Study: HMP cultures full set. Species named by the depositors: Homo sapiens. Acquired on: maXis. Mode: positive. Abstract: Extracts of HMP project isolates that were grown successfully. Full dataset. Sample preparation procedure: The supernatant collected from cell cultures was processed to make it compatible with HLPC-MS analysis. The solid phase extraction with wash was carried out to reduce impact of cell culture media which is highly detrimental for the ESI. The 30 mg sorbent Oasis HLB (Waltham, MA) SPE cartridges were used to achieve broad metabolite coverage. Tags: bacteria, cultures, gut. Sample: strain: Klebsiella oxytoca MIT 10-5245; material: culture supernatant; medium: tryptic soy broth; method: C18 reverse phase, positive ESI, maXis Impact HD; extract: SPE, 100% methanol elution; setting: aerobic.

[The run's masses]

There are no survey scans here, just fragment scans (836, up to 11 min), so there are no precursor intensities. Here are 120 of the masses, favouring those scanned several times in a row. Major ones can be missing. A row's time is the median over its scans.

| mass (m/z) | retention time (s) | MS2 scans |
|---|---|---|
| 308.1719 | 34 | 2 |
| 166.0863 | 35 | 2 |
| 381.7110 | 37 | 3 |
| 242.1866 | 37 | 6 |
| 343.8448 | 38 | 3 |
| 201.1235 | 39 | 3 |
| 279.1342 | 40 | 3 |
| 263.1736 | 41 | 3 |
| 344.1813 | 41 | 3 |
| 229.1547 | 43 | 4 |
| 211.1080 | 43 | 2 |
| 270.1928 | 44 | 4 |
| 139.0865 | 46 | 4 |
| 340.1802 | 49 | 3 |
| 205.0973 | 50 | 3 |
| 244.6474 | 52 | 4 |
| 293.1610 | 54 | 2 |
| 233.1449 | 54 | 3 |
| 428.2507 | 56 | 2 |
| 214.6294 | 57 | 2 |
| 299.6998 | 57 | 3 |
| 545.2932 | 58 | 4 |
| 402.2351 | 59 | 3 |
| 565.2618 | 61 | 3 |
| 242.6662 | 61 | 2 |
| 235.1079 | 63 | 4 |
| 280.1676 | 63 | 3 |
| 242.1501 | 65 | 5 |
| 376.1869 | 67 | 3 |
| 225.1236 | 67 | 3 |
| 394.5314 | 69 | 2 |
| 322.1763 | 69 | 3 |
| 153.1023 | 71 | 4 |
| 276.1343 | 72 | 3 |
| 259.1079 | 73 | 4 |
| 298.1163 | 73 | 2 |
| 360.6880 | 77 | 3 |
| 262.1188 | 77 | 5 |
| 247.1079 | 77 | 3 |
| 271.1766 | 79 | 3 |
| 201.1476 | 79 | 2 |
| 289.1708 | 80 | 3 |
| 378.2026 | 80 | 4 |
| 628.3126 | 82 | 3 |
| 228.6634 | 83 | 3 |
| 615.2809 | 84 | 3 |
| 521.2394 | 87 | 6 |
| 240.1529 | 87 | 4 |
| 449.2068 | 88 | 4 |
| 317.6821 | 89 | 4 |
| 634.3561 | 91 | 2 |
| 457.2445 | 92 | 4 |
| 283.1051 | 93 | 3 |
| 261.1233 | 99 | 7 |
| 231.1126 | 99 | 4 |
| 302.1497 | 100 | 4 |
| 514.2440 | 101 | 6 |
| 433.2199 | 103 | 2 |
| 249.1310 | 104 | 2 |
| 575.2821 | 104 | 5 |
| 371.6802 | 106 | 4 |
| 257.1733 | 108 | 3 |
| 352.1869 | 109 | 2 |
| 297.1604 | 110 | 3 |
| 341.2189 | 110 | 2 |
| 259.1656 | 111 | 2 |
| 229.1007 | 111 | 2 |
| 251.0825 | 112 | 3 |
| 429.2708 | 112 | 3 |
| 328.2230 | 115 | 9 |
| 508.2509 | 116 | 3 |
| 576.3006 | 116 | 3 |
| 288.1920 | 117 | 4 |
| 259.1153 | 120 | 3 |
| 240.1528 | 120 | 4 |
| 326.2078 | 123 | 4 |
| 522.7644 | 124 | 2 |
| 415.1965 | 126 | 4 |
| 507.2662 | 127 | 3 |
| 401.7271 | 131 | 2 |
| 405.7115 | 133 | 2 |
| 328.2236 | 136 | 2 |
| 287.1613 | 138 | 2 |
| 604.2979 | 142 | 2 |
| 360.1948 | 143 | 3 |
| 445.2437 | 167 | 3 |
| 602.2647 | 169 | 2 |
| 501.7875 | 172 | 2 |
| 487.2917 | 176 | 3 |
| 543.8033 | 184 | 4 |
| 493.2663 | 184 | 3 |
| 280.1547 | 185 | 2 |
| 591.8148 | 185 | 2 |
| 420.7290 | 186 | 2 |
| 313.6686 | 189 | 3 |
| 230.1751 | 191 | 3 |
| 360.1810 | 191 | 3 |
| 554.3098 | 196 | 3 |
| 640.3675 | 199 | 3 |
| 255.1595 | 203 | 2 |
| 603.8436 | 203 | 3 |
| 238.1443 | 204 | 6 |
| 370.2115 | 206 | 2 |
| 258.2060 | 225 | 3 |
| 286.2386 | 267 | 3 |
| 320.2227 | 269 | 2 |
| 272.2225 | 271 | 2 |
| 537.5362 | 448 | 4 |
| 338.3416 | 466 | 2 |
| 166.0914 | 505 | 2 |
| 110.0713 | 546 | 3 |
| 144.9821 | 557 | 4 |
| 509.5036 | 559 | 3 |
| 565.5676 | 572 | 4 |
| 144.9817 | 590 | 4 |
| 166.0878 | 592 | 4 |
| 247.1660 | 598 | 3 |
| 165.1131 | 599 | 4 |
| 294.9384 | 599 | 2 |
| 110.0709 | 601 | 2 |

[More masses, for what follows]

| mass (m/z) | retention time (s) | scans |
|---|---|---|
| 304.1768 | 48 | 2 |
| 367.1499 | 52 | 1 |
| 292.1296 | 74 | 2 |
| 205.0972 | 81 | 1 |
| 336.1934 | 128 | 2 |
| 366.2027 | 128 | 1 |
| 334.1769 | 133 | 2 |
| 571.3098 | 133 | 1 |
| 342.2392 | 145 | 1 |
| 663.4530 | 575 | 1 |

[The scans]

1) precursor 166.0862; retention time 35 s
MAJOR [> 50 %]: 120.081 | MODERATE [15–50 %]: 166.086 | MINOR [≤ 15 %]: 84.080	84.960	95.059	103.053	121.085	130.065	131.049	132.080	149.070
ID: Formula C9H11NO2, ion [M+H]+. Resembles Phenylalanine (NC(Cc1ccccc1)C(=O)O) but not peak for peak; possibly an isomer.
Peaks:
- 103.053 = C8H7+ (CH5NO2 lost)
- 131.049 = C9H7O+ (H2O + NH3 lost)
- 166.086 = C9H12NO2+ precursor

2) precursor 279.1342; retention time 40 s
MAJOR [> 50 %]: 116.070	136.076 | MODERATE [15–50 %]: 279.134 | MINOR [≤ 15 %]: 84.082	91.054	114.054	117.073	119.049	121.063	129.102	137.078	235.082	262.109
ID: Level 2: tyrosyl-proline | C14H18N2O4 | [M+H]+ | NC(Cc1ccc(O)cc1)C(=O)N1CCCC1C(=O)O.
Peaks:
- 84.082 = C5H10N+
- 91.054 = C7H7+ benzyl/tropylium
- 114.054 = C5H8NO2+ from *N1CCCC1C(=O)O
- 116.070 = C5H10NO2+ from *N1CCCC1C(=O)O
- 119.049 = C8H7O+
- 136.076 = C8H10NO+ tyrosine immonium
- 262.109 = C14H16NO4+ (NH3 lost)
- 279.134 = C14H19N2O4+ precursor

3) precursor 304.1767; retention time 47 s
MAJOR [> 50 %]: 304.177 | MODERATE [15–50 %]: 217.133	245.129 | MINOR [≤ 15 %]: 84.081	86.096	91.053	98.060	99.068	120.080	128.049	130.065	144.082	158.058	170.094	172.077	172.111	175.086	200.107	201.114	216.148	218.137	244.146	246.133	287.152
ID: [M+H]+ of C15H21N5O2; probably N=C(N)NCCCC1NC(=O)C(Cc2ccccc2)NC1=O or a near isomer. (p = 0.74). Likely class: Carboxylic acids and derivatives.
Peaks:
- 86.096 = C5H12N+
- 91.053 = C7H7+
- 98.060 = C5H8NO+
- 130.065 = C9H8N+
- 172.111 = C12H14N+
- 175.086 = C10H11N2O+
- 200.107 = C13H14NO+
- 217.133 = C13H17N2O+ (C2H5N3O lost)
- 245.129 = C14H17N2O2+ (CH5N3 lost)
- 287.152 = C15H19N4O2+ (NH3 lost)
- 304.177 = C15H22N5O2+ precursor

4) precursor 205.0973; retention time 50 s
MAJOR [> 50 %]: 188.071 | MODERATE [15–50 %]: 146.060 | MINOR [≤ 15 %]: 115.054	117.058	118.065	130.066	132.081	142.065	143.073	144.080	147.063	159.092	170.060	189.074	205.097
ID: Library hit: Tryptophan; C11H12N2O2; [M+H]+; NC(Cc1c[nH]c2ccccc12)C(=O)O. The spectrum does not separate it from O=C(O)CNCc1c[nH]c2ccccc12.
Peaks:
- 115.054 = C9H7+ (C2H6N2O2 lost)
- 118.065 = C8H8N+ (C3H5NO2 lost)
- 130.066 = C9H8N+ (C2H5NO2 lost)
- 132.081 = C9H10N+ (C2H3NO2 lost)
- 142.065 = C10H8N+ (CH5NO2 lost)
- 144.080 = C10H10N+ (CH3NO2 lost)
- 146.060 = C9H8NO+ (C2H5NO lost)
- 159.092 = C10H11N2+ (CH2O2 lost)
- 170.060 = C11H8NO+ (H2O + NH3 lost)
- 188.071 = C11H10NO2+ (NH3 lost)
- 205.097 = C11H13N2O2+ precursor

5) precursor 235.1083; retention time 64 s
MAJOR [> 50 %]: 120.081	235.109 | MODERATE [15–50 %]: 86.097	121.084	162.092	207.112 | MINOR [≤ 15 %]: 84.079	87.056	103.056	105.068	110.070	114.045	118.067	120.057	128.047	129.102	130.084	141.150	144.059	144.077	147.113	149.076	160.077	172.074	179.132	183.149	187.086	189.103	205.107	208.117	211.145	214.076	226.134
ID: [M+H]+ of C12H14N2O3; probably CYCLO(-PHE-SER), O=C1NC(Cc2ccccc2)C(=O)NC1CO or a near isomer. (p = 0.71).
Peaks:
- 162.092 = C10H12NO+ (C2H3NO2 lost)
- 189.103 = C11H13N2O+ (CH2O2 lost)
- 207.112 = C11H15N2O2+ (CO lost)
- 235.109 = C12H15N2O3+ precursor

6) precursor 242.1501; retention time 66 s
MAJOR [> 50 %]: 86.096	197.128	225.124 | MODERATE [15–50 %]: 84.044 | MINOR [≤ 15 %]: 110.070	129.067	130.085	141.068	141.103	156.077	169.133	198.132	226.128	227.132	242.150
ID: Tentatively CC(C)CC1NC(=O)C(CCC(N)=O)NC1=O or a related isomer (C11H19N3O3, [M+H]+). (p = 0.63).
Peaks:
- 84.044 = C4H6NO+
- 86.096 = C5H12N+
- 141.103 = C7H13N2O+
- 169.133 = C9H17N2O+ (C2H3NO2 lost)
- 197.128 = C10H17N2O2+ (CH3NO lost)
- 225.124 = C11H17N2O3+ (NH3 lost)
- 242.150 = C11H20N3O3+ precursor

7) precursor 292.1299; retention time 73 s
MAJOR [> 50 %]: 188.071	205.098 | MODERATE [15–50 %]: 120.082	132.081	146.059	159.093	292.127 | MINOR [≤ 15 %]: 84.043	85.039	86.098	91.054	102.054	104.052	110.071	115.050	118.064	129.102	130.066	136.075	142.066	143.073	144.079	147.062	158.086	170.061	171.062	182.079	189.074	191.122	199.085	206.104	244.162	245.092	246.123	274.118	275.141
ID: [M+H]+ of C14H17N3O4; probably NC(CO)C(=O)NC(Cc1c[nH]c2ccccc12)C(=O)O or a near isomer. (p = 0.73).
Peaks:
- 91.054 = C7H7+
- 110.071 = C5H8N3+
- 115.050 = C4H7N2O2+
- 129.102 = C6H13N2O+
- 130.066 = C9H8N+
- 132.081 = C9H10N+
- 136.075 = C8H10NO+
- 142.066 = C10H8N+
- 146.059 = C9H8NO+
- 159.093 = C10H11N2+
- 170.061 = C11H8NO+
- 188.071 = C11H10NO2+
- 205.098 = C11H13N2O2+ (C3H5NO2 lost)
- 245.092 = C13H13N2O3+ (CH5NO lost)
- 246.123 = C13H16N3O2+ (CH2O2 lost)
- 274.118 = C14H16N3O3+ (H2O lost)
- 292.127 = C14H18N3O4+ precursor

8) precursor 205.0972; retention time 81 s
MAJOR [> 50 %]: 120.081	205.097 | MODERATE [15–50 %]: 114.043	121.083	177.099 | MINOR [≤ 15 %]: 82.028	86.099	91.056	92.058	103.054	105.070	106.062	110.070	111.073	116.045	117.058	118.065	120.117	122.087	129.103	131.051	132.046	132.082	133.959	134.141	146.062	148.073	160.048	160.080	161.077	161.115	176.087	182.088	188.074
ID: Tentatively O=C1CNC(=O)C(Cc2ccccc2)N1 or a related isomer (C11H12N2O2, [M+H]+). (p = 0.54). Likely class: Carboxylic acids and derivatives.
Peaks:
- 82.028 = C4H4NO+
- 103.054 = C8H7+
- 105.070 = C8H9+
- 118.065 = C8H8N+ (C3H5NO2 lost)
- 132.082 = C9H10N+ (C2H3NO2 lost)
- 205.097 = C11H13N2O2+ precursor

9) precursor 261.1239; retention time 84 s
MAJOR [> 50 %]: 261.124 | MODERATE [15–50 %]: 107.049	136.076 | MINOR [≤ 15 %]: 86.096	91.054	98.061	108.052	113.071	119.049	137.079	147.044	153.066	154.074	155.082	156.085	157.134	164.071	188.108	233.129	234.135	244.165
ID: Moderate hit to cyclo(tyrosyl-prolyl), O=C1C(Cc2ccc(O)cc2)N=C(O)C2CCCN12; C14H16N2O3 as [M+H]+. The formula is firmer than the structure.
Peaks:
- 91.054 = C7H7+
- 98.061 = C5H8NO+
- 107.049 = C7H7O+
- 113.071 = C5H9N2O+
- 119.049 = C8H7O+
- 136.076 = C8H10NO+
- 147.044 = C9H7O2+
- 153.066 = C7H9N2O2+
- 154.074 = C7H10N2O2+•
- 155.082 = C7H11N2O2+
- 188.108 = C12H14NO+ (C2H3NO2 lost)
- 233.129 = C13H17N2O2+ (CO lost)
- 261.124 = C14H17N2O3+ precursor

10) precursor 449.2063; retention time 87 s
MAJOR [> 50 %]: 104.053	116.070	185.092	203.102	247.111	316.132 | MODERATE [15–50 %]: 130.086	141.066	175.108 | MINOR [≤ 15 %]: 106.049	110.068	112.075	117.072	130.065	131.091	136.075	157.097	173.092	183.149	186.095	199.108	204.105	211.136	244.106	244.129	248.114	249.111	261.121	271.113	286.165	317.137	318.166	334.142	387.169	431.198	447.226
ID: [M+H]+ of C18H32N4O7S; probably CSCCC(NC(=O)C(NC(=O)C(N)C(C)O)C(C)O)C(=O)N1CCCC1C(=O)O or a near isomer. (p = 0.77). Likely class: Carboxylic acids and derivatives.
Peaks:
- 104.053 = C4H10NS+
- 112.075 = C6H10NO+
- 116.070 = C5H10NO2+
- 130.065 = C9H8N+
- 130.086 = C6H12NO2+
- 136.075 = C8H10NO+
- 141.066 = C6H9N2O2+
- 157.097 = C7H13N2O2+
- 173.092 = C7H13N2O3+
- 175.108 = C7H15N2O3+
- 183.149 = C10H19N2O+
- 185.092 = C8H13N2O3+
- 199.108 = C9H15N2O3+
- 203.102 = C8H15N2O4+
- 244.129 = C10H18N3O4+
- 247.111 = C10H19N2O3S+
- 249.111 = C14H17O4+
- 286.165 = C14H24NO5+
- 316.132 = C13H22N3O4S+
- 318.166 = C13H24N3O6+
- 334.142 = C13H24N3O5S+
- 387.169 = C16H27N4O5S+ (C2H6O2 lost)
- 431.198 = C18H31N4O6S+ (H2O lost)

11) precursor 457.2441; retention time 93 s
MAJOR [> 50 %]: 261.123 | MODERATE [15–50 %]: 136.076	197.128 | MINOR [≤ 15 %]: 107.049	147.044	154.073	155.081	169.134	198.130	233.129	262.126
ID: Tentatively Mabetailiamide, CC(C)C1NC(=O)C2CCCN2C(=O)C(Cc2ccc(O)cc2)NC(=O)C2CCCN2C1=O or a related isomer (C24H32N4O5, [M+H]+). (p = 0.60).
Peaks:
- 107.049 = C7H7O+
- 136.076 = C8H10NO+
- 155.081 = C7H11N2O2+
- 169.134 = C9H17N2O+
- 197.128 = C10H17N2O2+
- 261.123 = C14H17N2O3+

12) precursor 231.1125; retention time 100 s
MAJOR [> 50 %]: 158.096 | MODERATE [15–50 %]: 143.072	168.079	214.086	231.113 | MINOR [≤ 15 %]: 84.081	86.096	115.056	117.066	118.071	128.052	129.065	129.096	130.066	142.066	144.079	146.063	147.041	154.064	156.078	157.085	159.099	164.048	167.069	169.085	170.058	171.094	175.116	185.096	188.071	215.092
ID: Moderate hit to Tetrahydroharman-3-carboxylic acid, CC1NC(C(=O)O)Cc2c1[nH]c1ccccc21; C13H14N2O2 as [M+H]+. The formula is firmer than the structure.
Peaks:
- 117.066 = C4H9N2O2+
- 130.066 = C9H8N+
- 143.072 = C10H9N+•
- 144.079 = C10H10N+ (C3H5NO2 lost)
- 154.064 = C11H8N+ (C2H7NO2 lost)
- 158.096 = C11H12N+ (C2H3NO2 lost)
- 168.079 = C12H10N+ (CH5NO2 lost)
- 188.071 = C11H10NO2+ (C2H5N lost)
- 214.086 = C13H12NO2+ (NH3 lost)
- 231.113 = C13H15N2O2+ precursor

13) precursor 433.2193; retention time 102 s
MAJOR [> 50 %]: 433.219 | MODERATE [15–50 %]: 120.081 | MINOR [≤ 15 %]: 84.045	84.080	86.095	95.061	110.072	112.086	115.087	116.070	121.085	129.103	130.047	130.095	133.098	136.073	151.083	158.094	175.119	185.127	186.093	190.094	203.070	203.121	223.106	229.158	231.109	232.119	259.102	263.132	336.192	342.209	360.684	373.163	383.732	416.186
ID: Tentatively PyroGlu-Phe-Arg, NC(N)=NCCCC(NC(=O)C(Cc1ccccc1)NC(=O)C1CCC(=O)N1)C(=O)O or a related isomer (C20H28N6O5, [M+H]+). A better scan would help confirm this. (p = 0.60).
Peaks:
- 84.045 = C4H6NO+
- 110.072 = C5H8N3+
- 112.086 = C5H10N3+
- 116.070 = C5H10NO2+
- 129.103 = C6H13N2O+
- 133.098 = C5H13N2O2+
- 175.119 = C6H15N4O2+
- 186.093 = C12H12NO+
- 190.094 = C5H12N5O3+
- 231.109 = C8H15N4O4+
- 259.102 = C9H15N4O5+
- 336.192 = C17H26N3O4+ (C3H3N3O lost)
- 433.219 = C20H29N6O5+ precursor

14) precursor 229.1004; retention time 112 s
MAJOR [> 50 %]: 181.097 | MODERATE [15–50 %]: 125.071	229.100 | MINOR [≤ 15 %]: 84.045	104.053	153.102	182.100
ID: Tentatively cyclo(methionylpropyl), CSCCC1NC(=O)C2CCCN2C1=O or a related isomer (C10H16N2O2S, [M+H]+). (p = 0.60).
Peaks:
- 125.071 = C6H9N2O+
- 153.102 = C8H13N2O+ (C2H4OS lost)
- 181.097 = C9H13N2O2+ (CH4S lost)
- 229.100 = C10H17N2O2S+ precursor

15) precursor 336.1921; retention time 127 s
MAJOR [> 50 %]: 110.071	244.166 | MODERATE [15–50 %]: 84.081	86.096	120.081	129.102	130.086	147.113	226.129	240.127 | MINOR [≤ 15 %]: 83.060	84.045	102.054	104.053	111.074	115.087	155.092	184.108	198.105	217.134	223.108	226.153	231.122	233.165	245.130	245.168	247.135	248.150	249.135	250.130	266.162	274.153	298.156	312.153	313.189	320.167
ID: Tentatively Leu-Phe-Gly, CC(C)CC(N)C(=O)NC(Cc1ccccc1)C(=O)NCC(=O)O or a related isomer (C17H25N3O4, [M+H]+). A better scan would help confirm this. (p = 0.52).
Peaks:
- 83.060 = C4H7N2+
- 84.045 = C4H6NO+
- 84.081 = C5H10N+
- 86.096 = C5H12N+
- 102.054 = C4H8NO2+
- 110.071 = C5H8N3+
- 115.087 = C5H11N2O+
- 129.102 = C6H13N2O+
- 130.086 = C6H12NO2+
- 147.113 = C6H15N2O2+
- 184.108 = C8H14N3O2+
- 217.134 = C13H17N2O+
- 223.108 = C11H15N2O3+
- 226.153 = C11H20N3O2+
- 233.165 = C14H21N2O+
- 240.127 = C15H16N2O+•
- 244.166 = C11H22N3O3+ (C6H4O lost)
- 245.130 = C14H17N2O2+ (C3H9NO2 lost)
- 266.162 = C14H22N2O3+•
- 274.153 = C15H20N3O2+ (C2H6O2 lost)
Candidates for C17H25N3O4 [M+H]+, with the chance of each:
- Leu-Phe-Gly, CC(C)CC(N)C(=O)NC(Cc1ccccc1)C(=O)NCC(=O)O (0.31)
- Ile-Phe-Gly, CCC(C)C(N)C(=O)NC(Cc1ccccc1)C(=O)NCC(=O)O (0.05)
- something else (0.64)

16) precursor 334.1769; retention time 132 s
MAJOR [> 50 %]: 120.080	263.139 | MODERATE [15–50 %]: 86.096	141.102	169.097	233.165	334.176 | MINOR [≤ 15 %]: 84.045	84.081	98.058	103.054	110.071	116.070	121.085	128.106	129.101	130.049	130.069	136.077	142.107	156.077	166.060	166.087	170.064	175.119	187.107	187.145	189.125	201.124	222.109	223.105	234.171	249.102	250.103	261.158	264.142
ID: [M+H]+ of C17H23N3O4; probably Ala-Pro-Phe, CC(N)C(=O)N1CCCC1C(=O)NC(Cc1ccccc1)C(=O)O or a near isomer. (p = 0.72).
Peaks:
- 84.081 = C5H10N+
- 86.096 = C5H12N+
- 110.071 = C5H8N3+
- 129.101 = C6H13N2O+
- 141.102 = C7H13N2O+
- 166.087 = C9H12NO2+
- 169.097 = C8H13N2O2+
- 187.107 = C8H15N2O3+
- 187.145 = C9H19N2O2+
- 233.165 = C14H21N2O+
- 261.158 = C15H21N2O2+ (C2H3NO2 lost)
- 263.139 = C14H19N2O3+ (C3H5NO lost)
- 334.176 = C17H24N3O4+ precursor

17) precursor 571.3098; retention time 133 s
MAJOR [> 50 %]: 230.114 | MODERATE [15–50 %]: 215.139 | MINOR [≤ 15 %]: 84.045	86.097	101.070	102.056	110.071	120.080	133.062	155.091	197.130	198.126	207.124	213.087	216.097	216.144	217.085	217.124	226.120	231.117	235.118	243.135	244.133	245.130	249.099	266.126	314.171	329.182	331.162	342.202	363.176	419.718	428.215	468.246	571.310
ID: Tentatively CCC(C)C(NC(=O)C(N)CCC(=O)O)C(=O)NC(C(=O)N1CCCC1C(=O)NC(CC(N)=O)C(=O)O)C(C)C or a related isomer (C25H42N6O9, [M+H]+). (p = 0.51).
Peaks:
- 86.097 = C5H12N+
- 110.071 = C5H8N3+
- 155.091 = C6H11N4O+
- 215.139 = C10H19N2O3+
- 230.114 = C9H16N3O4+
- 245.130 = C14H17N2O2+
- 266.126 = C11H16N5O3+
- 314.171 = C14H24N3O5+
- 331.162 = C13H23N4O6+
- 342.202 = C16H28N3O5+
- 571.310 = C25H43N6O9+ precursor
Candidates for C25H42N6O9 [M+H]+, with the chance of each:
- CCC(C)C(NC(=O)C(N)CCC(=O)O)C(=O)NC(C(=O)N1CCCC1C(=O)NC(CC(N)=O)C(=O)O)C(C)C (0.13)
- something else (0.87)

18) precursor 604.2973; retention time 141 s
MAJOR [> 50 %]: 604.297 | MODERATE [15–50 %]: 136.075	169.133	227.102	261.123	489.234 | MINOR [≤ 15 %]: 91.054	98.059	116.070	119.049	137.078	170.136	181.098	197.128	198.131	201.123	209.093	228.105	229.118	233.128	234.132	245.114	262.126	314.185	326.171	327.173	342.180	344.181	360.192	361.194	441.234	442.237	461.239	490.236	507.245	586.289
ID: [M+H]+ of C29H41N5O9; probably beta-casochemotide-1, CC(C)C(NC(=O)C1CCCN1C(=O)C(N)Cc1ccc(O)cc1)C(=O)NC(CCC(=O)O)C(=O)N1CCCC1C(=O)O or a near isomer. (p = 0.78).
Peaks:
- 116.070 = C5H10NO2+
- 119.049 = C8H7O+
- 136.075 = C8H10NO+
- 169.133 = C9H17N2O+
- 197.128 = C10H17N2O2+
- 201.123 = C9H17N2O3+
- 227.102 = C10H15N2O4+
- 229.118 = C10H17N2O4+
- 233.128 = C13H17N2O2+
- 245.114 = C10H17N2O5+
- 261.123 = C14H17N2O3+
- 326.171 = C15H24N3O5+
- 342.180 = C19H24N3O3+
- 360.192 = C19H26N3O4+
- 441.234 = C20H33N4O7+
- 461.239 = C23H33N4O6+
- 489.234 = C24H33N4O7+
- 604.297 = C29H42N5O9+ precursor

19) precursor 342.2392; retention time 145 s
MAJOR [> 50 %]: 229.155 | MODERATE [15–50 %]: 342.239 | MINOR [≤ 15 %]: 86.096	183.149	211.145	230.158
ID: Level 2: diprotin A | C17H31N3O4 | [M+H]+ | CCC(C)C(N)C(=O)N1CCCC1C(=O)NC(C(=O)O)C(C)CC Stereochemistry is not determined.
Peaks:
- 86.096 = C5H12N+
- 183.149 = C10H19N2O+
- 211.145 = C11H19N2O2+
- 229.155 = C11H21N2O3+
- 342.239 = C17H32N3O4+ precursor

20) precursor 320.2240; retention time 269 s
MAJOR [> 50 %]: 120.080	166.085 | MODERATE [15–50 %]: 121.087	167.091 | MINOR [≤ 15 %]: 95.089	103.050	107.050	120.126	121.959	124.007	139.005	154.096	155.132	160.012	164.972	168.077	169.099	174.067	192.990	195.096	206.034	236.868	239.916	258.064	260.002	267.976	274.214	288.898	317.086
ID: [M+H]+ of C19H29NO3; probably Phe-C10:0, CCCCCCCCCC(=O)NC(Cc1ccccc1)C(=O)O or a near isomer. A better scan would help confirm this. (p = 0.73).
Peaks:
- 107.050 = C7H7O+
- 166.085 = C9H12NO2+
Candidates for C19H29NO3 [M+H]+, with the chance of each:
- Phe-C10:0, CCCCCCCCCC(=O)NC(Cc1ccccc1)C(=O)O (0.35)
- 2-(3,7-dimethyloctanoylamino)-3-phenylpropanoic acid, CC(C)CCCC(C)CC(=O)NC(Cc1ccccc1)C(=O)O (0.03)
- something else (0.62)

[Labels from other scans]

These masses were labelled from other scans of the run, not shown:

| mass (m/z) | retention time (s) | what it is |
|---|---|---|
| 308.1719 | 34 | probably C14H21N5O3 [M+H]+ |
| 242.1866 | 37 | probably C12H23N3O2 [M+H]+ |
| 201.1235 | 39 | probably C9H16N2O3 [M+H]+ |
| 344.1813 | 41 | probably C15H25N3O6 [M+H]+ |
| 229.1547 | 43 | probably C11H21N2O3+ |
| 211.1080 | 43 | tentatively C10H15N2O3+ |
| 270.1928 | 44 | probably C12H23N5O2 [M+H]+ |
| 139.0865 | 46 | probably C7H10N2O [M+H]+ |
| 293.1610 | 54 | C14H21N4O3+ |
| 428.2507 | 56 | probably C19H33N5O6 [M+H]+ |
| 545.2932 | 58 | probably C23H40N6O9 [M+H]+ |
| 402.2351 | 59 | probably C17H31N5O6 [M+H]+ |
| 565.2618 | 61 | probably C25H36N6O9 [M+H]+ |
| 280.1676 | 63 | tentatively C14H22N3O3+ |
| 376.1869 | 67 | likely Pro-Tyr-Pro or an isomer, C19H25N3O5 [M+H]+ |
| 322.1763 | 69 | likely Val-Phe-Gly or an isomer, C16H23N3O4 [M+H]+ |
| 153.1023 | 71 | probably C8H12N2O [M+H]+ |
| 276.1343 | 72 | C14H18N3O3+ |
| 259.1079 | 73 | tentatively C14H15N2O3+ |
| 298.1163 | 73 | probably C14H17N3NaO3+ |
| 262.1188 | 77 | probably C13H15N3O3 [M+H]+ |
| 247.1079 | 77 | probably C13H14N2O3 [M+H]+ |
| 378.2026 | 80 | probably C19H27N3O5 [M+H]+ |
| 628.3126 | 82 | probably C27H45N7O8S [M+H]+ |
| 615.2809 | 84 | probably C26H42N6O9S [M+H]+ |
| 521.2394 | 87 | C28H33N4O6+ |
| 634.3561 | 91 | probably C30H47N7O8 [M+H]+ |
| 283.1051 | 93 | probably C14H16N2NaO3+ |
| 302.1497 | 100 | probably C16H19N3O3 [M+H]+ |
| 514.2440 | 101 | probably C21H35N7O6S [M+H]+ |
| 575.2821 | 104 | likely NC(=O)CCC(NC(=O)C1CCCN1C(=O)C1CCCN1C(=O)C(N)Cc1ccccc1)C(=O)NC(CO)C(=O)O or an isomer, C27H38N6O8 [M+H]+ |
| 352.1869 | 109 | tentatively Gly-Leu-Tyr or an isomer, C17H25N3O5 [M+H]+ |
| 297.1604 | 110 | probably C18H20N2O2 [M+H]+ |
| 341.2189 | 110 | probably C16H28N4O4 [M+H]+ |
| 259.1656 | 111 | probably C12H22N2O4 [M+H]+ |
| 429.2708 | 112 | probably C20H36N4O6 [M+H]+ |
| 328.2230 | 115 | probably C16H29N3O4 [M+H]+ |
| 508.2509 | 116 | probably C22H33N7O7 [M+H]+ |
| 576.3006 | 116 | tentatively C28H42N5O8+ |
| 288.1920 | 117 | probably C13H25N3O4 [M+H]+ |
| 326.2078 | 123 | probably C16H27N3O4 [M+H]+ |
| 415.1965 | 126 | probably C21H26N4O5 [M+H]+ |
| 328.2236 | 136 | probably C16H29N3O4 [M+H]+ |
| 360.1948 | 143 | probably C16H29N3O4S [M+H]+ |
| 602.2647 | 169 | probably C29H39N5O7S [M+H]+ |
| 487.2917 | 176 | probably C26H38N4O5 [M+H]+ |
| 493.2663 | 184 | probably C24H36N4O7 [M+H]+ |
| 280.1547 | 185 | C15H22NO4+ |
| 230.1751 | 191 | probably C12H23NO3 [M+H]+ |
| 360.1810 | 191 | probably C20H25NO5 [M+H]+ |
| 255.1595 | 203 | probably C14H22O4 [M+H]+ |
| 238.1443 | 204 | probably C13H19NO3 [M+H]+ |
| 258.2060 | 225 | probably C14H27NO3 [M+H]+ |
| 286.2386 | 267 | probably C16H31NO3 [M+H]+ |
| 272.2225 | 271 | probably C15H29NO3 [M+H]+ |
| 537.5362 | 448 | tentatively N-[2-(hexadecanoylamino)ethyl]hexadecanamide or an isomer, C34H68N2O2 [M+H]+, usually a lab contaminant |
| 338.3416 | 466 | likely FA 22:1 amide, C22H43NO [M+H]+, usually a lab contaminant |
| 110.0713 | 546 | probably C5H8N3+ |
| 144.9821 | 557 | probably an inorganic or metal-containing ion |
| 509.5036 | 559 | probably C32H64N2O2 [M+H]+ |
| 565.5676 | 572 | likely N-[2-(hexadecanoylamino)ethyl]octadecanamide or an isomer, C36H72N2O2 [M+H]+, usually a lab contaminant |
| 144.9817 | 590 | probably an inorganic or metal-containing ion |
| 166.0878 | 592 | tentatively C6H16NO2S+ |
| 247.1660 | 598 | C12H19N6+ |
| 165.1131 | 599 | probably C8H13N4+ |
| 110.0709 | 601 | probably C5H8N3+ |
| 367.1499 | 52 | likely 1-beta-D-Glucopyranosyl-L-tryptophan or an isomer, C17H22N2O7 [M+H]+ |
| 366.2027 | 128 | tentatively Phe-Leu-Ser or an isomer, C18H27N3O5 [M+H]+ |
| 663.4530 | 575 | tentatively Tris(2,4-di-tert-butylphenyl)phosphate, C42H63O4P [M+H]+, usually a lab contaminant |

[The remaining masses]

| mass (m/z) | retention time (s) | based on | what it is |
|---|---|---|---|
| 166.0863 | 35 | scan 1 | tentatively Phenylalanine or an isomer, C9H11NO2 [M+H]+ |
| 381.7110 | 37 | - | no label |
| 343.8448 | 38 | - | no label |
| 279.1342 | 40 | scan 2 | putatively tyrosyl-proline, C14H18N2O4 [M+H]+ |
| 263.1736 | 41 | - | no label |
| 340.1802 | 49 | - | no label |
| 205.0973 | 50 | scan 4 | putatively Tryptophan or an isomer, C11H12N2O2 [M+H]+ |
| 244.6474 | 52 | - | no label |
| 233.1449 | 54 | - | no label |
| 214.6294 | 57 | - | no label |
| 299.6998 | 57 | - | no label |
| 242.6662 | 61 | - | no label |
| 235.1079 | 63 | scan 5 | likely CYCLO(-PHE-SER) or an isomer, C12H14N2O3 [M+H]+ |
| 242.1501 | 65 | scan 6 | tentatively CC(C)CC1NC(=O)C(CCC(N)=O)NC1=O or an isomer, C11H19N3O3 [M+H]+ |
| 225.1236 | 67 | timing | probably [M+H-NH3]+ of the molecule that gives 242.1501 (tentatively CC(C)CC1NC(=O)C(CCC(N)=O)NC1=O or an isomer) |
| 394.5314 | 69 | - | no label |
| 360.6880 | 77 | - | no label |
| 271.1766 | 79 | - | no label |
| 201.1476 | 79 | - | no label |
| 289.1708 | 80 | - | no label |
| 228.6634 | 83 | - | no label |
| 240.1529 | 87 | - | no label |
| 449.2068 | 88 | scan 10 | likely CSCCC(NC(=O)C(NC(=O)C(N)C(C)O)C(C)O)C(=O)N1CCCC1C(=O)O or an isomer, C18H32N4O7S [M+H]+ |
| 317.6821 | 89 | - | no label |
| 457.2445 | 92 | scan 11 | tentatively Mabetailiamide or an isomer, C24H32N4O5 [M+H]+ |
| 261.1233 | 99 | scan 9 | tentatively cyclo(tyrosyl-prolyl) or an isomer, C14H16N2O3 [M+H]+ |
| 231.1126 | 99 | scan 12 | tentatively Tetrahydroharman-3-carboxylic acid or an isomer, C13H14N2O2 [M+H]+ |
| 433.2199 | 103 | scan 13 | tentatively PyroGlu-Phe-Arg or an isomer, C20H28N6O5 [M+H]+ |
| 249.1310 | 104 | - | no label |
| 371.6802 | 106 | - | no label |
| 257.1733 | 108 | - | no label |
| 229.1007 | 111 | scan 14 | tentatively cyclo(methionylpropyl) or an isomer, C10H16N2O2S [M+H]+ |
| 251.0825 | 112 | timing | probably [M+Na]+ of the molecule that gives 229.1007 (tentatively cyclo(methionylpropyl) or an isomer) |
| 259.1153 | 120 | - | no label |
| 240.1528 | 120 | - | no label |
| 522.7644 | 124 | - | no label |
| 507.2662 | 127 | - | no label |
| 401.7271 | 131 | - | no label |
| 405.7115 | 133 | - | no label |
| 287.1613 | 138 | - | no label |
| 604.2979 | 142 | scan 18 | likely beta-casochemotide-1 or an isomer, C29H41N5O9 [M+H]+ |
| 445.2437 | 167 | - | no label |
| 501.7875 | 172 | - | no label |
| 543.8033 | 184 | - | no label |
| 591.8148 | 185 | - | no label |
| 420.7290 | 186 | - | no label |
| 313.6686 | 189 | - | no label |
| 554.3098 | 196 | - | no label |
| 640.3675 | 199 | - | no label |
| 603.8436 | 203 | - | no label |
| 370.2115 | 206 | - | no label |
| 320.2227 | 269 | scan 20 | likely Phe-C10:0 or an isomer, C19H29NO3 [M+H]+ |
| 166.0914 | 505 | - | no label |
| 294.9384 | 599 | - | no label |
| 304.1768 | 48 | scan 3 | likely N=C(N)NCCCC1NC(=O)C(Cc2ccccc2)NC1=O or an isomer, C15H21N5O2 [M+H]+ |
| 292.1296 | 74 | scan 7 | likely NC(CO)C(=O)NC(Cc1c[nH]c2ccccc12)C(=O)O or an isomer, C14H17N3O4 [M+H]+ |
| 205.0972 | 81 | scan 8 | tentatively O=C1CNC(=O)C(Cc2ccccc2)N1 or an isomer, C11H12N2O2 [M+H]+ |
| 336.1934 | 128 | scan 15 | tentatively Leu-Phe-Gly or an isomer, C17H25N3O4 [M+H]+ |
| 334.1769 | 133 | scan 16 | likely Ala-Pro-Phe or an isomer, C17H23N3O4 [M+H]+ |
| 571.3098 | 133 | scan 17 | tentatively CCC(C)C(NC(=O)C(N)CCC(=O)O)C(=O)NC(C(=O)N1CCCC1C(=O)NC(CC(N)=O)C(=O)O)C(C)C or an isomer, C25H42N6O9 [M+H]+ |
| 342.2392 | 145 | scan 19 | putatively diprotin A or an isomer, C17H31N3O4 [M+H]+ |

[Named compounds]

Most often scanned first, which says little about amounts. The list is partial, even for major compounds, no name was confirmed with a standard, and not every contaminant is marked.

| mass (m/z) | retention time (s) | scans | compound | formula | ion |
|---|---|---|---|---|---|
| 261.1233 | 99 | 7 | tentatively cyclo(tyrosyl-prolyl) or an isomer | C14H16N2O3 | [M+H]+ |
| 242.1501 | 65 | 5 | tentatively CC(C)CC1NC(=O)C(CCC(N)=O)NC1=O or an isomer | C11H19N3O3 | [M+H]+ |
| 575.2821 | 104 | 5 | likely NC(=O)CCC(NC(=O)C1CCCN1C(=O)C1CCCN1C(=O)C(N)Cc1ccccc1)C(=O)NC(CO)C(=O)O or an isomer | C27H38N6O8 | [M+H]+ |
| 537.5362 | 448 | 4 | tentatively N-[2-(hexadecanoylamino)ethyl]hexadecanamide or an isomer, usually a lab contaminant | C34H68N2O2 | [M+H]+ |
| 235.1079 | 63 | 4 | likely CYCLO(-PHE-SER) or an isomer | C12H14N2O3 | [M+H]+ |
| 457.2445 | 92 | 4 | tentatively Mabetailiamide or an isomer | C24H32N4O5 | [M+H]+ |
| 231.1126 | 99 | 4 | tentatively Tetrahydroharman-3-carboxylic acid or an isomer | C13H14N2O2 | [M+H]+ |
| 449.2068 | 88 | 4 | likely CSCCC(NC(=O)C(NC(=O)C(N)C(C)O)C(C)O)C(=O)N1CCCC1C(=O)O or an isomer | C18H32N4O7S | [M+H]+ |
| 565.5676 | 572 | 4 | likely N-[2-(hexadecanoylamino)ethyl]octadecanamide or an isomer, usually a lab contaminant | C36H72N2O2 | [M+H]+ |
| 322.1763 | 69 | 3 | likely Val-Phe-Gly or an isomer | C16H23N3O4 | [M+H]+ |
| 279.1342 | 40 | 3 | putatively tyrosyl-proline | C14H18N2O4 | [M+H]+ |
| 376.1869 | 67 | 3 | likely Pro-Tyr-Pro or an isomer | C19H25N3O5 | [M+H]+ |
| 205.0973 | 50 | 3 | putatively Tryptophan or an isomer | C11H12N2O2 | [M+H]+ |
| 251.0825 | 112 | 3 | tentatively cyclo(methionylpropyl) or an isomer | C10H16N2O2S | probably [M+Na]+ |
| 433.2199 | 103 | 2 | tentatively PyroGlu-Phe-Arg or an isomer | C20H28N6O5 | [M+H]+ |
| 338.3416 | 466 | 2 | likely FA 22:1 amide, usually a lab contaminant | C22H43NO | [M+H]+ |
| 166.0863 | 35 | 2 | tentatively Phenylalanine or an isomer | C9H11NO2 | [M+H]+ |
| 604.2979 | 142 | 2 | likely beta-casochemotide-1 or an isomer | C29H41N5O9 | [M+H]+ |
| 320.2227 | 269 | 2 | likely Phe-C10:0 or an isomer | C19H29NO3 | [M+H]+ |
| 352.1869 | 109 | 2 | tentatively Gly-Leu-Tyr or an isomer | C17H25N3O5 | [M+H]+ |
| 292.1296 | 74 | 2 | likely NC(CO)C(=O)NC(Cc1c[nH]c2ccccc12)C(=O)O or an isomer | C14H17N3O4 | [M+H]+ |
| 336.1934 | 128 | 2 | tentatively Leu-Phe-Gly or an isomer | C17H25N3O4 | [M+H]+ |
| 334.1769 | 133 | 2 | likely Ala-Pro-Phe or an isomer | C17H23N3O4 | [M+H]+ |
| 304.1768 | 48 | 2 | likely N=C(N)NCCCC1NC(=O)C(Cc2ccccc2)NC1=O or an isomer | C15H21N5O2 | [M+H]+ |
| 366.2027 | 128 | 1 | tentatively Phe-Leu-Ser or an isomer | C18H27N3O5 | [M+H]+ |
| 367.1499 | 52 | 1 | likely 1-beta-D-Glucopyranosyl-L-tryptophan or an isomer | C17H22N2O7 | [M+H]+ |
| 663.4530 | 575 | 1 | tentatively Tris(2,4-di-tert-butylphenyl)phosphate, usually a lab contaminant | C42H63O4P | [M+H]+ |
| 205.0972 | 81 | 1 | tentatively O=C1CNC(=O)C(Cc2ccccc2)N1 or an isomer | C11H12N2O2 | [M+H]+ |
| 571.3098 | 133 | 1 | tentatively CCC(C)C(NC(=O)C(N)CCC(=O)O)C(=O)NC(C(=O)N1CCCC1C(=O)NC(CC(N)=O)C(=O)O)C(C)C or an isomer | C25H42N6O9 | [M+H]+ |
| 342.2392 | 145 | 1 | putatively diprotin A or an isomer | C17H31N3O4 | [M+H]+ |